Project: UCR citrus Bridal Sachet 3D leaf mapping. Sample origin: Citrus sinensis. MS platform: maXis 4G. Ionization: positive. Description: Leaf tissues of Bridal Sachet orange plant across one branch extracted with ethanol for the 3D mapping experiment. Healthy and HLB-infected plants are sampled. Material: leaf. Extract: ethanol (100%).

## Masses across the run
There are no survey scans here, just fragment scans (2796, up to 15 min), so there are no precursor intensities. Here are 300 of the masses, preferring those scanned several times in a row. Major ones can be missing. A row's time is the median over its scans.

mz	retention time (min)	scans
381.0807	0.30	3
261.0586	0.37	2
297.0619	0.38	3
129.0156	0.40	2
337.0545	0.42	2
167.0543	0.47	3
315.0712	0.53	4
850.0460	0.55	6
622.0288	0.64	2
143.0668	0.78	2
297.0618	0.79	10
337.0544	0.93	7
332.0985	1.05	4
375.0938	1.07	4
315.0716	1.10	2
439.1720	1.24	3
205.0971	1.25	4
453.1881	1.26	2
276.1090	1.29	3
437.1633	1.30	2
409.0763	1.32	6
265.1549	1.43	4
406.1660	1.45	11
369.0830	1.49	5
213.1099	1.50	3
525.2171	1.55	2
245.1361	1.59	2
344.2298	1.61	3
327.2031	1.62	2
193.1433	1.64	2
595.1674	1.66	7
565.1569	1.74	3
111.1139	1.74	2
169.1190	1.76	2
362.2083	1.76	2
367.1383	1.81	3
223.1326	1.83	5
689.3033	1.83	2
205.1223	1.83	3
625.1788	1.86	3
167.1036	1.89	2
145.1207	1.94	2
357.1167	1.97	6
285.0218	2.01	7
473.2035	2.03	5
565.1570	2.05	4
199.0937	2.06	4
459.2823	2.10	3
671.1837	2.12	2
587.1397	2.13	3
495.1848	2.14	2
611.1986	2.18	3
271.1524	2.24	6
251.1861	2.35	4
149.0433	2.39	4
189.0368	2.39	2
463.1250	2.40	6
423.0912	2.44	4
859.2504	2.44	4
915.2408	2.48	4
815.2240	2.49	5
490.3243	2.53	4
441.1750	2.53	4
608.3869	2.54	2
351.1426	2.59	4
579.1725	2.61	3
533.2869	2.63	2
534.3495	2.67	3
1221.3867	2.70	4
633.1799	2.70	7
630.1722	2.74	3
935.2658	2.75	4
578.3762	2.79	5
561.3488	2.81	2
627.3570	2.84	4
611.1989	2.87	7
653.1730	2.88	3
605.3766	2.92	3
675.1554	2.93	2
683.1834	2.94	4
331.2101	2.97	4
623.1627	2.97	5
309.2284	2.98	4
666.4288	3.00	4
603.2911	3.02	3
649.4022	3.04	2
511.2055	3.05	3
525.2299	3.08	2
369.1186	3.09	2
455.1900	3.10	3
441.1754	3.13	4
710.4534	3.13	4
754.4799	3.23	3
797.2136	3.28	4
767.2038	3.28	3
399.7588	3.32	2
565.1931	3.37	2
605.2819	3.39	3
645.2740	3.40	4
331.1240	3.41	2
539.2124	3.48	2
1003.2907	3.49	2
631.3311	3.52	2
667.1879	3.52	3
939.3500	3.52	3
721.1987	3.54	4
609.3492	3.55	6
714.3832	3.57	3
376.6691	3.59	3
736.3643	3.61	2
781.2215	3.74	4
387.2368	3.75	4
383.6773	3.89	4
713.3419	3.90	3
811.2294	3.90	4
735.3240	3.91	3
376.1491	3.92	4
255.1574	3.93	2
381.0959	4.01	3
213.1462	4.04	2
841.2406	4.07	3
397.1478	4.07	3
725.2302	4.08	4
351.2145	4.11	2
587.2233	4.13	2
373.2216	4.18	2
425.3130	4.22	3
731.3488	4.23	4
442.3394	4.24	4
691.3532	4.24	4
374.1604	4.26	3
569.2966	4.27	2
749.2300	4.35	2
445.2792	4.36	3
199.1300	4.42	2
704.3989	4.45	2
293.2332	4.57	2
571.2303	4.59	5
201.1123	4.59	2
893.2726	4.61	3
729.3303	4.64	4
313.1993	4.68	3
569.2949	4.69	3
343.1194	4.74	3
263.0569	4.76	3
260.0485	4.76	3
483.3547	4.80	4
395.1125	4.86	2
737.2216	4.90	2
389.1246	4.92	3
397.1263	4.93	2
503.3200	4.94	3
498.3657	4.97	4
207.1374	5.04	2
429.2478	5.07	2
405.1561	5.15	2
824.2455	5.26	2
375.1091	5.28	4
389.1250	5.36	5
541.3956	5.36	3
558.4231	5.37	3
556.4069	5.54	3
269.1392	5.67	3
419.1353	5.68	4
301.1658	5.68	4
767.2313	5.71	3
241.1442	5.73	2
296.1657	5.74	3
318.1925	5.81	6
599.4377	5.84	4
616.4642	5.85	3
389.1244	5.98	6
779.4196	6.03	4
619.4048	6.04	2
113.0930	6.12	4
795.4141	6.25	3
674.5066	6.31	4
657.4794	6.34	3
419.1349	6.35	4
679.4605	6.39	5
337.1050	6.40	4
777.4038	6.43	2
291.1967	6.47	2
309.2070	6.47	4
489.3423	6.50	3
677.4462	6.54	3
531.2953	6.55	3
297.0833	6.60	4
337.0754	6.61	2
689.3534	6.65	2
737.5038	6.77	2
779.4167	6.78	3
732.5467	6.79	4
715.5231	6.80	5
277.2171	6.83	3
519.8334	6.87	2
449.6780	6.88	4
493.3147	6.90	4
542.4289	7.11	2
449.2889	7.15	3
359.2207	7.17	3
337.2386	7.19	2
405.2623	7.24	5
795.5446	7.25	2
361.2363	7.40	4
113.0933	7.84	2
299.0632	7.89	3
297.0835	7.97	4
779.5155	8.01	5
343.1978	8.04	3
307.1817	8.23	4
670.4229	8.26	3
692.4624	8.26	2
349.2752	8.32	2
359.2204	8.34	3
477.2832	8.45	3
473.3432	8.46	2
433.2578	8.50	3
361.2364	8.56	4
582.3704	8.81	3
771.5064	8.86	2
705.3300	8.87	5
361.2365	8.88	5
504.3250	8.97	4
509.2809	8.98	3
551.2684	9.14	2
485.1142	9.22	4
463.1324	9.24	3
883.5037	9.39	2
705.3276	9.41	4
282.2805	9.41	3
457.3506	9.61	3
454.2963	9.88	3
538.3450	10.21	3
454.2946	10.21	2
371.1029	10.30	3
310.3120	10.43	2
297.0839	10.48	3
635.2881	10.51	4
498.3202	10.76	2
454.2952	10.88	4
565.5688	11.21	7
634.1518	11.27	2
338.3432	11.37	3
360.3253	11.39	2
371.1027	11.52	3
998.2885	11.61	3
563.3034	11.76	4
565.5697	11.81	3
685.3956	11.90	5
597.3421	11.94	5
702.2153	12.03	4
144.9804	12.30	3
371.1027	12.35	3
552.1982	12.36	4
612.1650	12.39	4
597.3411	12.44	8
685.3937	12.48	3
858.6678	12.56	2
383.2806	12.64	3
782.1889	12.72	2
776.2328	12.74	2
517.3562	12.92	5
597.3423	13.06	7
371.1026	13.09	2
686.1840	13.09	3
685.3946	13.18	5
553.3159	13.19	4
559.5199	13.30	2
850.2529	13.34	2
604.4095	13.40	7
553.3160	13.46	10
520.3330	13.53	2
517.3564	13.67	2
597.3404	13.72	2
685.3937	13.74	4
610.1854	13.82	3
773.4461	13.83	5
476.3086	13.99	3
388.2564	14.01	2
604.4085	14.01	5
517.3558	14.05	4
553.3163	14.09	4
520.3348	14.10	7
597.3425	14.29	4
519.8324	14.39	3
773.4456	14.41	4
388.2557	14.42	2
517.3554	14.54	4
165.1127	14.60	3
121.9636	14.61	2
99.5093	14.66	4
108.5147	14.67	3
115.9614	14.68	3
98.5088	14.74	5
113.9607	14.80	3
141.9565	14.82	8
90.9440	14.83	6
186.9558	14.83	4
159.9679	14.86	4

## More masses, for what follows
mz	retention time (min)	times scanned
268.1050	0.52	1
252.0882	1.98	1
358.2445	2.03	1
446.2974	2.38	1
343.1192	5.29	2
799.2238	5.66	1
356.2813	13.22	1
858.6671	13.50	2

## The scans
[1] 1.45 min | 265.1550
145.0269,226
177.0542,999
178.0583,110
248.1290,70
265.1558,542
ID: [M+H]+ of Feruloylputrescine (C14H20N2O3); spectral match. COc1cc(C=CC(=O)NCCCCN)ccc1O Stereochemistry is not determined. Compound class: Cinnamic acids and derivatives.
Peak assignments:
145.0269: C9H5O2+
177.0542: C10H9O3+ feruloyl acylium
248.1290: C14H18NO3+ (NH3 lost)
265.1558: precursor

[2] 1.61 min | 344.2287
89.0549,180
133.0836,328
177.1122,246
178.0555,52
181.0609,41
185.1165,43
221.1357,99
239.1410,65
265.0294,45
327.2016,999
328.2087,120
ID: Likely heptaethylene glycol, OCCOCCOCCOCCOCCOCCOCCO (C14H30O8, [M+NH4]+). Likely class: Organooxygen compounds. A better scan would help confirm this.
Peak assignments:
177.1122: C8H17O4+ (*CCOCCOCCOCCO)
185.1165: C10H17O3+
327.2016: C14H31O8+ (NH3 lost)
Structure candidates for C14H30O8 [M+NH4]+, most likely first:
89% heptaethylene glycol, OCCOCCOCCOCCOCCOCCOCCO
11% other

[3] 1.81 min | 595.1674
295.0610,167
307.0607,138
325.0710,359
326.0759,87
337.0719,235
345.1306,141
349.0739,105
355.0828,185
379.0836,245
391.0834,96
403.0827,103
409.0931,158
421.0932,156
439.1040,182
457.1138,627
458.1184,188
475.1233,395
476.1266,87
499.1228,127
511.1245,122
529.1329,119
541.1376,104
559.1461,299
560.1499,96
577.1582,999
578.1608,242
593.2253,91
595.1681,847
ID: C27H30O15, seen as [M+H]+. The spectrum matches Vicenin 2, C1(O)C(CO)OC(c2c(O)c(C3OC(CO)C(O)C(O)C3O)c(O)c3c(=O)cc(-c4ccc(O)cc4)oc23)C(O)C1O (MSI level 2). Isomers are not excluded. Class: Phenylpropanoids and polyketides / Flavonoids.
Peak assignments:
295.0610: C17H11O5+
307.0607: C18H11O5+
325.0710: C18H13O6+
337.0719: C19H13O6+
349.0739: C13H17O11+
379.0836: C14H19O12+
391.0834: C15H19O12+
403.0827: C16H19O12+ (C11H12O3 lost)
409.0931: C15H21O13+ (C12H10O2 lost)
421.0932: C16H21O13+ (C11H10O2 lost)
439.1040: C16H23O14+ (C11H8O lost)
475.1233: C23H23O11+ (C4H8O4 lost)
499.1228: C25H23O11+
511.1245: C26H23O11+
529.1329: C26H25O12+
559.1461: C27H27O13+ (2 H2O lost)
577.1582: C27H29O14+ (H2O lost)
595.1681: precursor

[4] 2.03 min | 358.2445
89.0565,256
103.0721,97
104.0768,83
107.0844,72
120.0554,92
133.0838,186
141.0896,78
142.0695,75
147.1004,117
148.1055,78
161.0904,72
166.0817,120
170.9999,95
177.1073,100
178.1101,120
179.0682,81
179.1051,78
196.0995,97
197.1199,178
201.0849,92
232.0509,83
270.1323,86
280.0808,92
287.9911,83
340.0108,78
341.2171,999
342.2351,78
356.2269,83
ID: Tentatively COCCOCCOCCOCCOCCOCCOCCO (C15H32O8, [M+NH4]+). A better scan would help confirm this.
Peak assignments:
107.0844: C8H11+
141.0896: C8H13O2+
147.1004: C7H15O3+
179.0682: C10H11O3+
179.1051: C11H15O2+
341.2171: C15H33O8+ (NH3 lost)
Structure candidates for C15H32O8 [M+NH4]+, most likely first:
62% COCCOCCOCCOCCOCCOCCOCCO
38% other

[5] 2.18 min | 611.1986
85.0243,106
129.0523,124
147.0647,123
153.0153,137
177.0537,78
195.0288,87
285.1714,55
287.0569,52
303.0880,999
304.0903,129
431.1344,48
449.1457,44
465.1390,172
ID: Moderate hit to Neohesperidin, COc1ccc(C2CC(=O)c3c(O)cc(OC4OC(CO)C(O)C(O)C4OC4OC(C)C(O)C(O)C4O)cc3O2)cc1O; C28H34O15 as [M+H]+. The formula is firmer than the structure. Ambiguous: 7-[(2-O-alpha-L-Rhamnopyranosyl-beta-D-glucopyranosyl)oxy]-4',5-dihydroxy-3'-methoxyflavanone (COc1cc(C2CC(=O)c3c(O)cc(OC4OC(CO)C(O)C(O)C4OC4OC(C)C(O)C(O)C4O)cc3O2)ccc1O) fits too. Belongs to Phenylpropanoids and polyketides / Flavonoids.
Peak assignments:
177.0537: C10H9O3+
195.0288: C9H7O5+
303.0880: C16H15O6+
431.1344: C22H23O9+ (C6H12O6 lost)
465.1390: C22H25O11+ (C6H10O4 lost)

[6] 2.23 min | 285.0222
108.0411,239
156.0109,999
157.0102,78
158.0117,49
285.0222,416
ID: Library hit: Sulfachloropyridazine; C10H9ClN4O2S; [M+H]+; Nc1ccc(S(=O)(=O)Nc2ccc(Cl)nn2)cc1. The spectrum does not separate it from Sulfaclozine (Nc1ccc(S(=O)(=O)Nc2cncc(Cl)n2)cc1). Compound class: Benzenoids / Benzene and substituted derivatives.
Peak assignments:
156.0109: C6H6NO2S+ (C4H4ClN3 lost)
285.0222: precursor

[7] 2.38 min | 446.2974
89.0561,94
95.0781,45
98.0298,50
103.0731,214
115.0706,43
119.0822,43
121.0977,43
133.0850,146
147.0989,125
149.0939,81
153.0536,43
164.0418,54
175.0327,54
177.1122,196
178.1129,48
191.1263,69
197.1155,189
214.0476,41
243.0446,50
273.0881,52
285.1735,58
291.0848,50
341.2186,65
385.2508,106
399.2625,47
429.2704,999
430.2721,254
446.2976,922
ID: Tentatively nonaethylene glycol monomethyl ether, COCCOCCOCCOCCOCCOCCOCCOCCOCCO (C19H40O10, [M+NH4]+). A better scan would help confirm this.
Peak assignments:
133.0850: C6H13O3+
153.0536: C8H9O3+
177.1122: C8H17O4+
191.1263: C9H19O4+
197.1155: C11H17O3+
429.2704: C19H41O10+ (NH3 lost)
446.2976: precursor
Structure candidates for C19H40O10 [M+NH4]+, most likely first:
66% nonaethylene glycol monomethyl ether, COCCOCCOCCOCCOCCOCCOCCOCCOCCO
34% other

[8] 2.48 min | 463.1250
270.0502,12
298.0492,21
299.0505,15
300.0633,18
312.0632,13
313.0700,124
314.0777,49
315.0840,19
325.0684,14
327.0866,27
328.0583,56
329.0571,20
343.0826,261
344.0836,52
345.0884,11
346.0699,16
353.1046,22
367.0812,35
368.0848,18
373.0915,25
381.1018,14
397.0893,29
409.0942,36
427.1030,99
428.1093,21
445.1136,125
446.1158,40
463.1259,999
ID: Formula C22H22O11, ion [M+H]+. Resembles Scoparin (COc1cc(-c2cc(=O)c3c(O)cc(O)c(C4OC(CO)C(O)C(O)C4O)c3o2)ccc1O) but not peak for peak; possibly an isomer. The isomer Isoscoparin (COc1cc(-c2cc(=O)c3c(O)c(C4OC(CO)C(O)C(O)C4O)c(O)cc3o2)ccc1O) fits about as well. Belongs to Flavonoids.
Peak assignments:
313.0700: C17H13O6+ (C5H10O5 lost)
325.0684: C18H13O6+ (C4H10O5 lost)
343.0826: C18H15O7+ (C4H8O4 lost)
367.0812: C20H15O7+
373.0915: C19H17O8+ (C3H6O3 lost)
409.0942: C22H17O8+ (3 H2O lost)
427.1030: C22H19O9+ (2 H2O lost)
445.1136: C22H21O10+ (H2O lost)
463.1259: precursor

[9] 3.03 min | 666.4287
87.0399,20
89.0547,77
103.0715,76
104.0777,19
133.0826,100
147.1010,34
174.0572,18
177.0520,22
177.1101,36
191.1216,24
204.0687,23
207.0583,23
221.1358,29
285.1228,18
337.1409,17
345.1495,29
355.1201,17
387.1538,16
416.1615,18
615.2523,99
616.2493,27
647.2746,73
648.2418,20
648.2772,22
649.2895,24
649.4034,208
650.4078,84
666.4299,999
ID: Tentatively COCCOCCOCCOCCOCCOCCOCCOCCOCCOCCOCCOCCOCCOCCO (C29H60O15, [M+NH4]+).

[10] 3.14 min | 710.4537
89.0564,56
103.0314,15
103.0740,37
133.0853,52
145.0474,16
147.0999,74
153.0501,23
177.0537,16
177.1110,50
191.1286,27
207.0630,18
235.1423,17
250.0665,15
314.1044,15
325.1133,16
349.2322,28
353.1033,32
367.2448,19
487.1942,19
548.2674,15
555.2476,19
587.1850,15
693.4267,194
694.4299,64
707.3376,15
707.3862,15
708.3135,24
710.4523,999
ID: Likely COCCOCCOCCOCCOCCOCCOCCOCCOCCOCCOCCOCCOCCOCCOCCO (C31H64O16, [M+NH4]+).
Peak assignments:
103.0740: C5H11O2+ (*CCOCCOC)
133.0853: C6H13O3+
147.0999: C7H15O3+ (*CCOCCOCCOC)
177.0537: C10H9O3+
177.1110: C8H17O4+
191.1286: C9H19O4+ (*CCOCCOCCOCCOC)
207.0630: C11H11O4+
314.1044: C10H20NO10+
325.1133: C12H21O10+
367.2448: C21H35O5+
693.4267: C31H65O16+ (NH3 lost)
710.4523: precursor
Structure candidates for C31H64O16 [M+NH4]+, most likely first:
72% COCCOCCOCCOCCOCCOCCOCCOCCOCCOCCOCCOCCOCCOCCOCCO
28% other

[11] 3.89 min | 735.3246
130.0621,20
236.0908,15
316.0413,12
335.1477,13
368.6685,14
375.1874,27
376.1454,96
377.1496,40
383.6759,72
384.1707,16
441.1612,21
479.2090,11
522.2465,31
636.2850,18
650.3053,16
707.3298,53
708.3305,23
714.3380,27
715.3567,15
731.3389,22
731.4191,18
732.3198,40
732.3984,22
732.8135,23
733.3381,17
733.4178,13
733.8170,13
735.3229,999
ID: [M+Na]+ of C37H44N8O7; a weak lead is Citrusin II, CC1NC(=O)C2CCCN2C(=O)CNC(=O)CNC(=O)C(Cc2c[nH]c3ccccc23)NC(=O)C(Cc2ccccc2)NC(=O)C2CCCN2C1=O or something close to it. A better scan would help confirm this.
Peak assignments:
707.3298: C36H44N8NaO6+ (CO lost)
735.3229: precursor

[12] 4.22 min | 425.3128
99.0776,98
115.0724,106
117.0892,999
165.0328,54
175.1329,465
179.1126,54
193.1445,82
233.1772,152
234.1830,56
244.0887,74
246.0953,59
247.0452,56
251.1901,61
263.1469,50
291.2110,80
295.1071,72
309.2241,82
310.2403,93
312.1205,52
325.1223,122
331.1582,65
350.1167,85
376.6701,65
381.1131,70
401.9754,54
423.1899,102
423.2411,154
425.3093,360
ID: Likely PPG (7), CC(O)COC(C)COC(C)COC(C)COC(C)COC(C)COC(C)CO (C21H44O8, [M+H]+).
Peak assignments:
117.0892: C6H13O2+
175.1329: C9H19O3+
193.1445: C9H21O4+
309.2241: C15H33O6+ (C6H12O2 lost)
425.3093: precursor
Structure candidates for C21H44O8 [M+H]+, most likely first:
82% PPG (7), CC(O)COC(C)COC(C)COC(C)COC(C)COC(C)COC(C)CO
18% other

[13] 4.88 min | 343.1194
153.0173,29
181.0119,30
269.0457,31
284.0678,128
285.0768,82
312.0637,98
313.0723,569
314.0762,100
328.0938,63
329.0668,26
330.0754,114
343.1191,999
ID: Tentative: 6-Demethoxytangeretin (C19H18O6, [M+H]+), O=c1cc(-c2ccc(OC)cc2)oc2c(OC)c(OC)cc(OC)c12, or a close isomer. Class: Phenylpropanoids and polyketides / Flavonoids.
Peak assignments:
153.0173: C7H5O4+ (C12H14O2 lost)
181.0119: C8H5O5+ (C11H14O lost)
285.0768: C16H13O5+ (C3H6O lost)
313.0723: C17H13O6+ (C2H6 lost)
343.1191: precursor

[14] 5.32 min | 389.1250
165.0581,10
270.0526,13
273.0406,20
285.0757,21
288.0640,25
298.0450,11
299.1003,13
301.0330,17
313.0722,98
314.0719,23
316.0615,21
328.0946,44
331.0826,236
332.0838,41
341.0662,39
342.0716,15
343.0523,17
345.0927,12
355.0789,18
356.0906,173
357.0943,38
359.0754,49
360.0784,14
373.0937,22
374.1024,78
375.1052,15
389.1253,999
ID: Formula C20H20O8, ion [M+H]+. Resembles Artemetin (COc1ccc(-c2oc3cc(OC)c(OC)c(O)c3c(=O)c2OC)cc1OC) but not peak for peak; possibly an isomer. Compound class: Phenylpropanoids and polyketides > Flavonoids.
Peak assignments:
273.0406: C14H9O6+ (C6H12O2 lost)
285.0757: C16H13O5+ (C4H8O3 lost)
301.0330: C15H9O7+ (C5H12O lost)
313.0722: C17H13O6+ (C3H8O2 lost)
331.0826: C17H15O7+ (C3H6O lost)
341.0662: C18H13O7+
345.0927: C18H17O7+ (C2H4O lost)
355.0789: C19H15O7+
359.0754: C18H15O8+ (C2H6 lost)
373.0937: C19H17O8+ (CH4 lost)
389.1253: precursor

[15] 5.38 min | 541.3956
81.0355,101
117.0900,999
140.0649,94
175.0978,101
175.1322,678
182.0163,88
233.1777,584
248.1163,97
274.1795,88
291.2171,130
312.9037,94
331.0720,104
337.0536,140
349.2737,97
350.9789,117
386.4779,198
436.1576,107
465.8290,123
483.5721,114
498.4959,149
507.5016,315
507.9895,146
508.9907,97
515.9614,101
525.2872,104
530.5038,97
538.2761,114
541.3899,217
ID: Likely PPG (9), CC(O)COC(C)COC(C)COC(C)COC(C)COC(C)COC(C)COC(C)COC(C)CO (C27H56O10, [M+H]+). Some main peaks are unassigned, so the spectrum may be mixed.

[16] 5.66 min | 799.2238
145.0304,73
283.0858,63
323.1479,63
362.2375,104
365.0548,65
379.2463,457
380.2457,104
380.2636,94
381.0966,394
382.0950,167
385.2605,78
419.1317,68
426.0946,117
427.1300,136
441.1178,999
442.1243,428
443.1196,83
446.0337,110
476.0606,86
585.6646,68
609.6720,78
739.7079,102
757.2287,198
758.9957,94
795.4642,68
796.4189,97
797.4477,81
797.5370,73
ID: [2M+Na]+ of C20H20O8; a weak lead is Artemetin, COc1ccc(-c2oc3cc(OC)c(OC)c(O)c3c(=O)c2OC)cc1OC or something close to it. This ion alone may not settle the call.

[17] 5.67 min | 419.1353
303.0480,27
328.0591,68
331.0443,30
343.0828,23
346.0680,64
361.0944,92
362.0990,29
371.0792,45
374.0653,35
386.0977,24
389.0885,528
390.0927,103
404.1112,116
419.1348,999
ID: [M+H]+ of C21H22O9; a weak lead is 7-Hydroxy-3,3',4',5,6,8-hexamethoxyflavone, COc1ccc(-c2oc3c(OC)c(O)c(OC)c(OC)c3c(=O)c2OC)cc1OC or something close to it. Likely class: Flavonoids.
Peak assignments:
303.0480: C15H11O7+ (C6H12O2 lost)
331.0443: C16H11O8+ (C5H12O lost)
343.0828: C18H15O7+ (C3H8O2 lost)
389.0885: C19H17O9+ (C2H6 lost)
419.1348: precursor

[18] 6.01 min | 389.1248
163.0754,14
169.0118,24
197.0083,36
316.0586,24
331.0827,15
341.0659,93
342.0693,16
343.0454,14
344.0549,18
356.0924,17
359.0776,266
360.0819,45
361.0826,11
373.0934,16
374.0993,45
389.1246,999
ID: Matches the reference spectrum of 5-Demethylnobiletin. Formula C20H20O8, ion [M+H]+, structure COc1ccc(-c2cc(=O)c3c(O)c(OC)c(OC)c(OC)c3o2)cc1OC. Isomers are not excluded. Compound class: Phenylpropanoids and polyketides / Flavonoids.
Peak assignments:
163.0754: C10H11O2+
169.0118: C7H5O5+
197.0083: C8H5O6+ (C12H16O2 lost)
331.0827: C17H15O7+ (C3H6O lost)
341.0659: C18H13O7+
359.0776: C18H15O8+ (C2H6 lost)
373.0934: C19H17O8+ (CH4 lost)
389.1246: precursor

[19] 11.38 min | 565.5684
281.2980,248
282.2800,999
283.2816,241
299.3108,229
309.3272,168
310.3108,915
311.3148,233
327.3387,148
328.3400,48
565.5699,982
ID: [M+H]+ of C36H72N2O2; probably N-[2-(hexadecanoylamino)ethyl]octadecanamide, CCCCCCCCCCCCCCCCCC(=O)NCCNC(=O)CCCCCCCCCCCCCCC or a near isomer. Likely class: Fatty Acyls.
Peak assignments:
282.2800: C18H36NO+
309.3272: C20H41N2+
310.3108: C20H40NO+
327.3387: C20H43N2O+
565.5699: precursor

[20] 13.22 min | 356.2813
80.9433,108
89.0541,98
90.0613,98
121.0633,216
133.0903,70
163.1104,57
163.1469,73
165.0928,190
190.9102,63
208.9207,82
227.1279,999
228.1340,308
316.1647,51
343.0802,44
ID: Tentatively CC(C)(C)CC(C)(C)c1ccc(OCCOCCOCCO)cc1 (C20H34O4, [M+NH4]+). A better scan would help confirm this.
Peak assignments:
121.0633: C8H9O+
163.1104: C11H15O+
163.1469: C12H19+ (C8H19NO4 lost)
227.1279: C12H19O4+ (C8H19N lost)
Structure candidates for C20H34O4 [M+NH4]+, most likely first:
68% CC(C)(C)CC(C)(C)c1ccc(OCCOCCOCCO)cc1
3% CCCCCC(C)(C)c1ccc(OCCOCCOCCO)cc1
29% other

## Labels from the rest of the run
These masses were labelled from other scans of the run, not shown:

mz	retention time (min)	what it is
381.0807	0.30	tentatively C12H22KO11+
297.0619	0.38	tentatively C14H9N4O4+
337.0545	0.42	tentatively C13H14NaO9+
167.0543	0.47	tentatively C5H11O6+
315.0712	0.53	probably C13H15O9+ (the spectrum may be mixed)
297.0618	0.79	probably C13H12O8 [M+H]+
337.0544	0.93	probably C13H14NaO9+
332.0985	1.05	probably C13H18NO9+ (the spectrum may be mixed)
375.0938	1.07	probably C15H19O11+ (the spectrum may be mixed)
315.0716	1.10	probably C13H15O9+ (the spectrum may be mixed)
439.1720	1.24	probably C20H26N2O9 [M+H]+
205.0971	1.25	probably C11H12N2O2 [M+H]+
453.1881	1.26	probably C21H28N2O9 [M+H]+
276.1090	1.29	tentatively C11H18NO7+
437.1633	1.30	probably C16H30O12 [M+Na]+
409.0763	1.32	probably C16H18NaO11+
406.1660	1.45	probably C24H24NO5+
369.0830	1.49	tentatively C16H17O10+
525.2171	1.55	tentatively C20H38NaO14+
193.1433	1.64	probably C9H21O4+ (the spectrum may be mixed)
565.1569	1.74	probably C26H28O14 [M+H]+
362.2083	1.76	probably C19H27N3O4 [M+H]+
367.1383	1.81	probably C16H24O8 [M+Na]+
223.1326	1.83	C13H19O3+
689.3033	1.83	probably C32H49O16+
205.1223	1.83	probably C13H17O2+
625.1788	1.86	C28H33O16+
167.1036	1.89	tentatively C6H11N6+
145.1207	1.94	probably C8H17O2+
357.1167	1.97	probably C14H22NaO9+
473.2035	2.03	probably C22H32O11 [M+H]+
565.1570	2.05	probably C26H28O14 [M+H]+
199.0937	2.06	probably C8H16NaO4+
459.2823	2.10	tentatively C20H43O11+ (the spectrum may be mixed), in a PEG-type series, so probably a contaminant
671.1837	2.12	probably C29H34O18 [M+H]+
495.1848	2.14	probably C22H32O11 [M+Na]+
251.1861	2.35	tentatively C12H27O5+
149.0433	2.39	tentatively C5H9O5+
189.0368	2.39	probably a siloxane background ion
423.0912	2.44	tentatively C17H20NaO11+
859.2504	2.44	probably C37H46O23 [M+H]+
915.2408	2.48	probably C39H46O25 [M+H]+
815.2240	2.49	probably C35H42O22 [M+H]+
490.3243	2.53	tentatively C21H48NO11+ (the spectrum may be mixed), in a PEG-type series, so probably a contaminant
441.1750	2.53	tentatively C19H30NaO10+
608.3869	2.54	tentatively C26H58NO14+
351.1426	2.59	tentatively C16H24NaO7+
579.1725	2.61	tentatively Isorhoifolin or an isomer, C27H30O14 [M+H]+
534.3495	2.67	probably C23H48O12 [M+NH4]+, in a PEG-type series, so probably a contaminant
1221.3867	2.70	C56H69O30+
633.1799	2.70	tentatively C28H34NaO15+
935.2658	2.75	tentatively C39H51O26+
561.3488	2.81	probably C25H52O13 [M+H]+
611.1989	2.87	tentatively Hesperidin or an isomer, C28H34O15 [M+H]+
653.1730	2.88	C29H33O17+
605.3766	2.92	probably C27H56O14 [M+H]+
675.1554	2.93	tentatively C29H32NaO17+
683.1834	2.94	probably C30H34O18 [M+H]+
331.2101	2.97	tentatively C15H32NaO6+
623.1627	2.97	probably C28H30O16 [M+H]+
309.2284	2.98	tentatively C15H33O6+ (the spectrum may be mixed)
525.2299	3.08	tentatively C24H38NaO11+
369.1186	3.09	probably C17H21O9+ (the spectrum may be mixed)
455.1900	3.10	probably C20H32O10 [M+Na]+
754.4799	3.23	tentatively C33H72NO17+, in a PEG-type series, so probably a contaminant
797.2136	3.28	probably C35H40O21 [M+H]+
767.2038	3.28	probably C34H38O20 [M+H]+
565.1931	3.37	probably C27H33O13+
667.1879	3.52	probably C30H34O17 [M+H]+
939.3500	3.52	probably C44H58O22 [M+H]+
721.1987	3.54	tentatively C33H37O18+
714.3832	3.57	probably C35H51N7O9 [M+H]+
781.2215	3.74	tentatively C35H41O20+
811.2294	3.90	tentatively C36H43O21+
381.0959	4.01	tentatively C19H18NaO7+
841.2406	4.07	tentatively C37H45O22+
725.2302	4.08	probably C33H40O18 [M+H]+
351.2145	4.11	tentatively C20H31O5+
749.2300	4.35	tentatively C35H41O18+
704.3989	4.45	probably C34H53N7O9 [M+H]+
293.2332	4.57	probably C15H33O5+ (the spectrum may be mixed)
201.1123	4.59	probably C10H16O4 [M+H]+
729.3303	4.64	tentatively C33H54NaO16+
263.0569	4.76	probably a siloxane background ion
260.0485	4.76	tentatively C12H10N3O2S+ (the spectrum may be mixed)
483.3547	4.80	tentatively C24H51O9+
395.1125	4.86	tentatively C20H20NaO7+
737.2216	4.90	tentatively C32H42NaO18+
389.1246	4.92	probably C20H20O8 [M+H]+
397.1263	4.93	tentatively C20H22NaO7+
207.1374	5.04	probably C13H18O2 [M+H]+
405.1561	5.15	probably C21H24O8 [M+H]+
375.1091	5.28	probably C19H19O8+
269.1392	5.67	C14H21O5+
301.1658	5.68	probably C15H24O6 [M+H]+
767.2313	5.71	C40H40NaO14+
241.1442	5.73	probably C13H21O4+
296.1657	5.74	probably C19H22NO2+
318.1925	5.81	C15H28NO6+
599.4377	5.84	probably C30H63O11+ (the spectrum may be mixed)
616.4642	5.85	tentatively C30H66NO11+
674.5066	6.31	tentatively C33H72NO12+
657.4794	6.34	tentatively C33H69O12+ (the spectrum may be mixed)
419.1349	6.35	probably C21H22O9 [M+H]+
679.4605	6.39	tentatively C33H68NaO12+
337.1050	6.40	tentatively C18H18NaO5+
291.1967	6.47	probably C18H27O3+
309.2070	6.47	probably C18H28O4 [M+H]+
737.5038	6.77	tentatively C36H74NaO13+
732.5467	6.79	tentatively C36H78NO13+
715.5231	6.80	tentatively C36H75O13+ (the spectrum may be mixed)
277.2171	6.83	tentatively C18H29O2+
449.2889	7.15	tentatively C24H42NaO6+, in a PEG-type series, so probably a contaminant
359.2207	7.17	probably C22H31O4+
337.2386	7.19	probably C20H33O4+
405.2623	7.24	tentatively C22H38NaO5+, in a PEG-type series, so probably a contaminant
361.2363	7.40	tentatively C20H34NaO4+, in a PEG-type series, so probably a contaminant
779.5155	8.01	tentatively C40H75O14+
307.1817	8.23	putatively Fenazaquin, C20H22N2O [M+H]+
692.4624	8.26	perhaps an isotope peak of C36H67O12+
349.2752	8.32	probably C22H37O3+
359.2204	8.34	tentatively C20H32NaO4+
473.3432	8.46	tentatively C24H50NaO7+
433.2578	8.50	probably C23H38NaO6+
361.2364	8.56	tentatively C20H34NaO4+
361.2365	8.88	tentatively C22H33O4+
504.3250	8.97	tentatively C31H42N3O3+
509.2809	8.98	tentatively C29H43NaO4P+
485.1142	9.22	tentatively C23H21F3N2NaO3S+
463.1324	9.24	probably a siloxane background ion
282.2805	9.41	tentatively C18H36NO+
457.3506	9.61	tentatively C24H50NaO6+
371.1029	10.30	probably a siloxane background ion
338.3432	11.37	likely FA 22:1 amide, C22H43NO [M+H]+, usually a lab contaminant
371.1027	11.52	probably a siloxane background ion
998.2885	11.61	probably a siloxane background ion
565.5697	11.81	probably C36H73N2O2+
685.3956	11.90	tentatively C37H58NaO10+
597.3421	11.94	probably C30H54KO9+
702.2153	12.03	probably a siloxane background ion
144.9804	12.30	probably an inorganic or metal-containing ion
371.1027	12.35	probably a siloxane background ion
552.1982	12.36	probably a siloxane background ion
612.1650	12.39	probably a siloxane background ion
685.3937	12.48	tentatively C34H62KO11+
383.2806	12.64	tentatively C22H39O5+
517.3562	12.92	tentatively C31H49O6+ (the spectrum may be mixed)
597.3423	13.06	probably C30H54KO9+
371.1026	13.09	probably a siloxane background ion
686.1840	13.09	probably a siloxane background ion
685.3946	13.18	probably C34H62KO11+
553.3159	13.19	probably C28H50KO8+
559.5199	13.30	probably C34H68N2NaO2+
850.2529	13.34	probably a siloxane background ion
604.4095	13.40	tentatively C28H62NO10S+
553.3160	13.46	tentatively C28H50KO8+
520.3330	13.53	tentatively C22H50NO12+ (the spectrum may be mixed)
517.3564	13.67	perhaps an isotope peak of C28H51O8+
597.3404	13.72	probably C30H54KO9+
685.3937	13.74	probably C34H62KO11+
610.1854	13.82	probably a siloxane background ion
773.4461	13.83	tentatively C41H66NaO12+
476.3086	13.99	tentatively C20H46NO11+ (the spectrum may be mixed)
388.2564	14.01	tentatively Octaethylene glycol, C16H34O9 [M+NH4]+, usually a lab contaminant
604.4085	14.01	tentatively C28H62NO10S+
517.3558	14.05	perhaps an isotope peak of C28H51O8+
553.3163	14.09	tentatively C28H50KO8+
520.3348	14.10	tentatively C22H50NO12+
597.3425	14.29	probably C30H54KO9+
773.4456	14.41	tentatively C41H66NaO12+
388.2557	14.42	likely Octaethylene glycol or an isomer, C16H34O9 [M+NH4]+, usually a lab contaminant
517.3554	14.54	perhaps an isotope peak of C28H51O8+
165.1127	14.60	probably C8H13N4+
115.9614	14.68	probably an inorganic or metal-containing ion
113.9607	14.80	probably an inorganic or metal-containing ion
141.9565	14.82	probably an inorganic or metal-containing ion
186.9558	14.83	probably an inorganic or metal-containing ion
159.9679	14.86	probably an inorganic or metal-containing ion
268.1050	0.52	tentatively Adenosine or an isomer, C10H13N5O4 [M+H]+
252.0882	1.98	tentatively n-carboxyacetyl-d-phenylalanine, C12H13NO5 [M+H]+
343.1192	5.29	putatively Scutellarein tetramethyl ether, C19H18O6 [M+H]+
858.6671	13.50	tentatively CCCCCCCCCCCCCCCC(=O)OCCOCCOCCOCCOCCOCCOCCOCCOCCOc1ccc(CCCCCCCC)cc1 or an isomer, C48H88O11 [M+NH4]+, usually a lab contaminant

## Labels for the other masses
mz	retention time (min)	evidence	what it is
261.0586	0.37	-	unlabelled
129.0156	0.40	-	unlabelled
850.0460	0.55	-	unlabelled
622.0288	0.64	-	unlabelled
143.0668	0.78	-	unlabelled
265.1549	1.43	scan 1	putatively Feruloylputrescine, C14H20N2O3 [M+H]+
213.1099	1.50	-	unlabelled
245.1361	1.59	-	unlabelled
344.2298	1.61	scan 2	likely heptaethylene glycol, C14H30O8 [M+NH4]+, usually a lab contaminant
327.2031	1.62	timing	probably [M+H]+ of the molecule that gives 344.2298 (likely heptaethylene glycol), usually a lab contaminant
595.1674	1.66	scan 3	putatively Vicenin 2, C27H30O15 [M+H]+
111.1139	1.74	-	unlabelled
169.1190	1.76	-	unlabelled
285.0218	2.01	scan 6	putatively Sulfachloropyridazine or an isomer, C10H9ClN4O2S [M+H]+, often an added standard
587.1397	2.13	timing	probably [M+Na]+ of the molecule that gives 565.1570 (C26H28O14)
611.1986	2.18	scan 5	tentatively Neohesperidin or an isomer, C28H34O15 [M+H]+
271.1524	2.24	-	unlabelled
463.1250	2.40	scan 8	tentatively Scoparin or an isomer, C22H22O11 [M+H]+
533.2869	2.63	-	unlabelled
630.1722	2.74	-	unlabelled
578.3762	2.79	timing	probably [M+NH4]+ of the molecule that gives 561.3488 (C25H52O13)
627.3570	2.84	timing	probably [M+Na]+ of the molecule that gives 605.3766 (C27H56O14)
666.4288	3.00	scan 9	tentatively COCCOCCOCCOCCOCCOCCOCCOCCOCCOCCOCCOCCOCCOCCO, C29H60O15 [M+NH4]+, usually a lab contaminant
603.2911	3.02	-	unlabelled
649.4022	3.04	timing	probably [M+H]+ of the molecule that gives 666.4288 (tentatively COCCOCCOCCOCCOCCOCCOCCOCCOCCOCCOCCOCCOCCOCCO), usually a lab contaminant
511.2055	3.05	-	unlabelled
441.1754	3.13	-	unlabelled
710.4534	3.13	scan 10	likely COCCOCCOCCOCCOCCOCCOCCOCCOCCOCCOCCOCCOCCOCCOCCO, C31H64O16 [M+NH4]+, usually a lab contaminant
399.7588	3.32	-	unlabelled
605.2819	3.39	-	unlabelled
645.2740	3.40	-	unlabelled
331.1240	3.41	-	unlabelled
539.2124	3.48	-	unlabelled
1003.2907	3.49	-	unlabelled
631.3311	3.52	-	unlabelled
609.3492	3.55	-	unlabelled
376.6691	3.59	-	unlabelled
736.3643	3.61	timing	probably [M+Na]+ of the molecule that gives 714.3832 (C35H51N7O9)
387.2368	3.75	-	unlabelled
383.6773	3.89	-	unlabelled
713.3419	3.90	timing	probably [M+H]+ of the molecule that gives 735.3240 (tentatively Citrusin II or an isomer)
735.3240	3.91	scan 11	tentatively Citrusin II or an isomer, C37H44N8O7 [M+Na]+
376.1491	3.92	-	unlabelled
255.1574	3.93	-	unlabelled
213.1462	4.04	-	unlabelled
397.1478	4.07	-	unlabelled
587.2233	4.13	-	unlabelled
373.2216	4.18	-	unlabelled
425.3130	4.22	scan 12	likely PPG (7), C21H44O8 [M+H]+, usually a lab contaminant
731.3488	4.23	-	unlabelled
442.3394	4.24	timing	probably [M+NH4]+ of the molecule that gives 425.3130 (likely PPG (7)), usually a lab contaminant
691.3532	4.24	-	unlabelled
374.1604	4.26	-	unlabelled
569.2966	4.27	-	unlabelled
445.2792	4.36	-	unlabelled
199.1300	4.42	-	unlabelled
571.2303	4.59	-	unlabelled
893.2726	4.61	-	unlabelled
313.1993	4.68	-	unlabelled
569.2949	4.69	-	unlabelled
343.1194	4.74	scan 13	tentatively 6-Demethoxytangeretin or an isomer, C19H18O6 [M+H]+
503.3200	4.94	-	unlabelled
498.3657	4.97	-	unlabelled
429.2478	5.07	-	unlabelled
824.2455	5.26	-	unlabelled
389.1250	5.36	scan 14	tentatively Artemetin or an isomer, C20H20O8 [M+H]+
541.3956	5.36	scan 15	likely PPG (9), C27H56O10 [M+H]+ (the spectrum may be mixed), usually a lab contaminant
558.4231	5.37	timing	probably [M+NH4]+ of the molecule that gives 541.3956 (likely PPG (9)), usually a lab contaminant
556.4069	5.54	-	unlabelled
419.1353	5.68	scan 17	tentatively 7-Hydroxy-3,3',4',5,6,8-hexamethoxyflavone or an isomer, C21H22O9 [M+H]+
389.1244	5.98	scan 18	putatively 5-Demethylnobiletin, C20H20O8 [M+H]+
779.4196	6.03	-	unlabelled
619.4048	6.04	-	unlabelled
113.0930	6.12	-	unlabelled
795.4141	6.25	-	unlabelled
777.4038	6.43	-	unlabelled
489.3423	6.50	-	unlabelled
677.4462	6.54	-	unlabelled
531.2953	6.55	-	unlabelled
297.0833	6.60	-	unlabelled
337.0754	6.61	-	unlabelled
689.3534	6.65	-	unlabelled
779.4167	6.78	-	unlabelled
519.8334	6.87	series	likely a PEG-type polymer or detergent, in a series with steps of C2H4O
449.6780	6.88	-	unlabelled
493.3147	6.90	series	likely a PEG-type polymer or detergent, in a series with steps of C2H4O
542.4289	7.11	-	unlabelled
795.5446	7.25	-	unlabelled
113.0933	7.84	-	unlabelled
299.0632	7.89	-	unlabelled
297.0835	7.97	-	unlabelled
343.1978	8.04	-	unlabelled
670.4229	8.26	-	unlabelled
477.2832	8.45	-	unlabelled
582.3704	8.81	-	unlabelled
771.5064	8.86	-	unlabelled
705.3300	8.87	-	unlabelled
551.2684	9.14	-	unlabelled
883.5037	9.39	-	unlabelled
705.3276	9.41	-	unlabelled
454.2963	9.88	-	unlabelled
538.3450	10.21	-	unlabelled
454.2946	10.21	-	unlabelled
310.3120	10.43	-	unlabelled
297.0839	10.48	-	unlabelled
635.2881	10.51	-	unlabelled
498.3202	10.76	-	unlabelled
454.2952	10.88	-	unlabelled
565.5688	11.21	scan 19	likely N-[2-(hexadecanoylamino)ethyl]octadecanamide or an isomer, C36H72N2O2 [M+H]+, usually a lab contaminant
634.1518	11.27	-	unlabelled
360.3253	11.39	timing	probably [M+Na]+ of the molecule that gives 338.3432 (likely FA 22:1 amide), usually a lab contaminant
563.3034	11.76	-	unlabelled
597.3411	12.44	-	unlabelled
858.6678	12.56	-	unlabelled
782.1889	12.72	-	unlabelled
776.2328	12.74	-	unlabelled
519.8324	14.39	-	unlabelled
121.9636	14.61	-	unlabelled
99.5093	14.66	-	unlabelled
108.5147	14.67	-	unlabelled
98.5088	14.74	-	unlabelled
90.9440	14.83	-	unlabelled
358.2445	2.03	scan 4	tentatively COCCOCCOCCOCCOCCOCCOCCO, C15H32O8 [M+NH4]+, usually a lab contaminant
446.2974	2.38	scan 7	tentatively nonaethylene glycol monomethyl ether, C19H40O10 [M+NH4]+, usually a lab contaminant
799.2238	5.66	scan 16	tentatively Artemetin or an isomer, C20H20O8 [2M+Na]+
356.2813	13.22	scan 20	tentatively CC(C)(C)CC(C)(C)c1ccc(OCCOCCOCCO)cc1, C20H34O4 [M+NH4]+, usually a lab contaminant

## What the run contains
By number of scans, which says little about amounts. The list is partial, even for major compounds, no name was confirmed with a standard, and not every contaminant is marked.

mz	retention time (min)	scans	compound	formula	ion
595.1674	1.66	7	putatively Vicenin 2	C27H30O15	[M+H]+
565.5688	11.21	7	likely N-[2-(hexadecanoylamino)ethyl]octadecanamide or an isomer, usually a lab contaminant	C36H72N2O2	[M+H]+
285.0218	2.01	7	putatively Sulfachloropyridazine or an isomer, often an added standard	C10H9ClN4O2S	[M+H]+
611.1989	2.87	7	tentatively Hesperidin or an isomer	C28H34O15	[M+H]+
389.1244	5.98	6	putatively 5-Demethylnobiletin	C20H20O8	[M+H]+
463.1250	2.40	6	tentatively Scoparin or an isomer	C22H22O11	[M+H]+
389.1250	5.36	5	tentatively Artemetin or an isomer	C20H20O8	[M+H]+
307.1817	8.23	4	putatively Fenazaquin	C20H22N2O	[M+H]+
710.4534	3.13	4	likely COCCOCCOCCOCCOCCOCCOCCOCCOCCOCCOCCOCCOCCOCCOCCO, usually a lab contaminant	C31H64O16	[M+NH4]+
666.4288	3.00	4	tentatively COCCOCCOCCOCCOCCOCCOCCOCCOCCOCCOCCOCCOCCOCCO, usually a lab contaminant	C29H60O15	[M+NH4]+
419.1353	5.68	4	tentatively 7-Hydroxy-3,3',4',5,6,8-hexamethoxyflavone or an isomer	C21H22O9	[M+H]+
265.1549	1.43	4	putatively Feruloylputrescine	C14H20N2O3	[M+H]+
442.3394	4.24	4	likely PPG (7), usually a lab contaminant	C21H44O8	probably [M+NH4]+
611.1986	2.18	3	tentatively Neohesperidin or an isomer	C28H34O15	[M+H]+
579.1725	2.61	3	tentatively Isorhoifolin or an isomer	C27H30O14	[M+H]+
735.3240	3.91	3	tentatively Citrusin II or an isomer	C37H44N8O7	[M+Na]+
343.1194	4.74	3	tentatively 6-Demethoxytangeretin or an isomer	C19H18O6	[M+H]+
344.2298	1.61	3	likely heptaethylene glycol, usually a lab contaminant	C14H30O8	[M+NH4]+
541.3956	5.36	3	likely PPG (9) (the spectrum may be mixed), usually a lab contaminant	C27H56O10	[M+H]+
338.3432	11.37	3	likely FA 22:1 amide, usually a lab contaminant	C22H43NO	[M+H]+
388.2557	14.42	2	likely Octaethylene glycol or an isomer, usually a lab contaminant	C16H34O9	[M+NH4]+
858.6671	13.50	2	tentatively CCCCCCCCCCCCCCCC(=O)OCCOCCOCCOCCOCCOCCOCCOCCOCCOc1ccc(CCCCCCCC)cc1 or an isomer, usually a lab contaminant	C48H88O11	[M+NH4]+
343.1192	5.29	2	putatively Scutellarein tetramethyl ether	C19H18O6	[M+H]+
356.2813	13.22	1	tentatively CC(C)(C)CC(C)(C)c1ccc(OCCOCCOCCO)cc1, usually a lab contaminant	C20H34O4	[M+NH4]+
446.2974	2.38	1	tentatively nonaethylene glycol monomethyl ether, usually a lab contaminant	C19H40O10	[M+NH4]+
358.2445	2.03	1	tentatively COCCOCCOCCOCCOCCOCCOCCO, usually a lab contaminant	C15H32O8	[M+NH4]+
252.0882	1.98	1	tentatively n-carboxyacetyl-d-phenylalanine	C12H13NO5	[M+H]+
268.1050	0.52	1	tentatively Adenosine or an isomer	C10H13N5O4	[M+H]+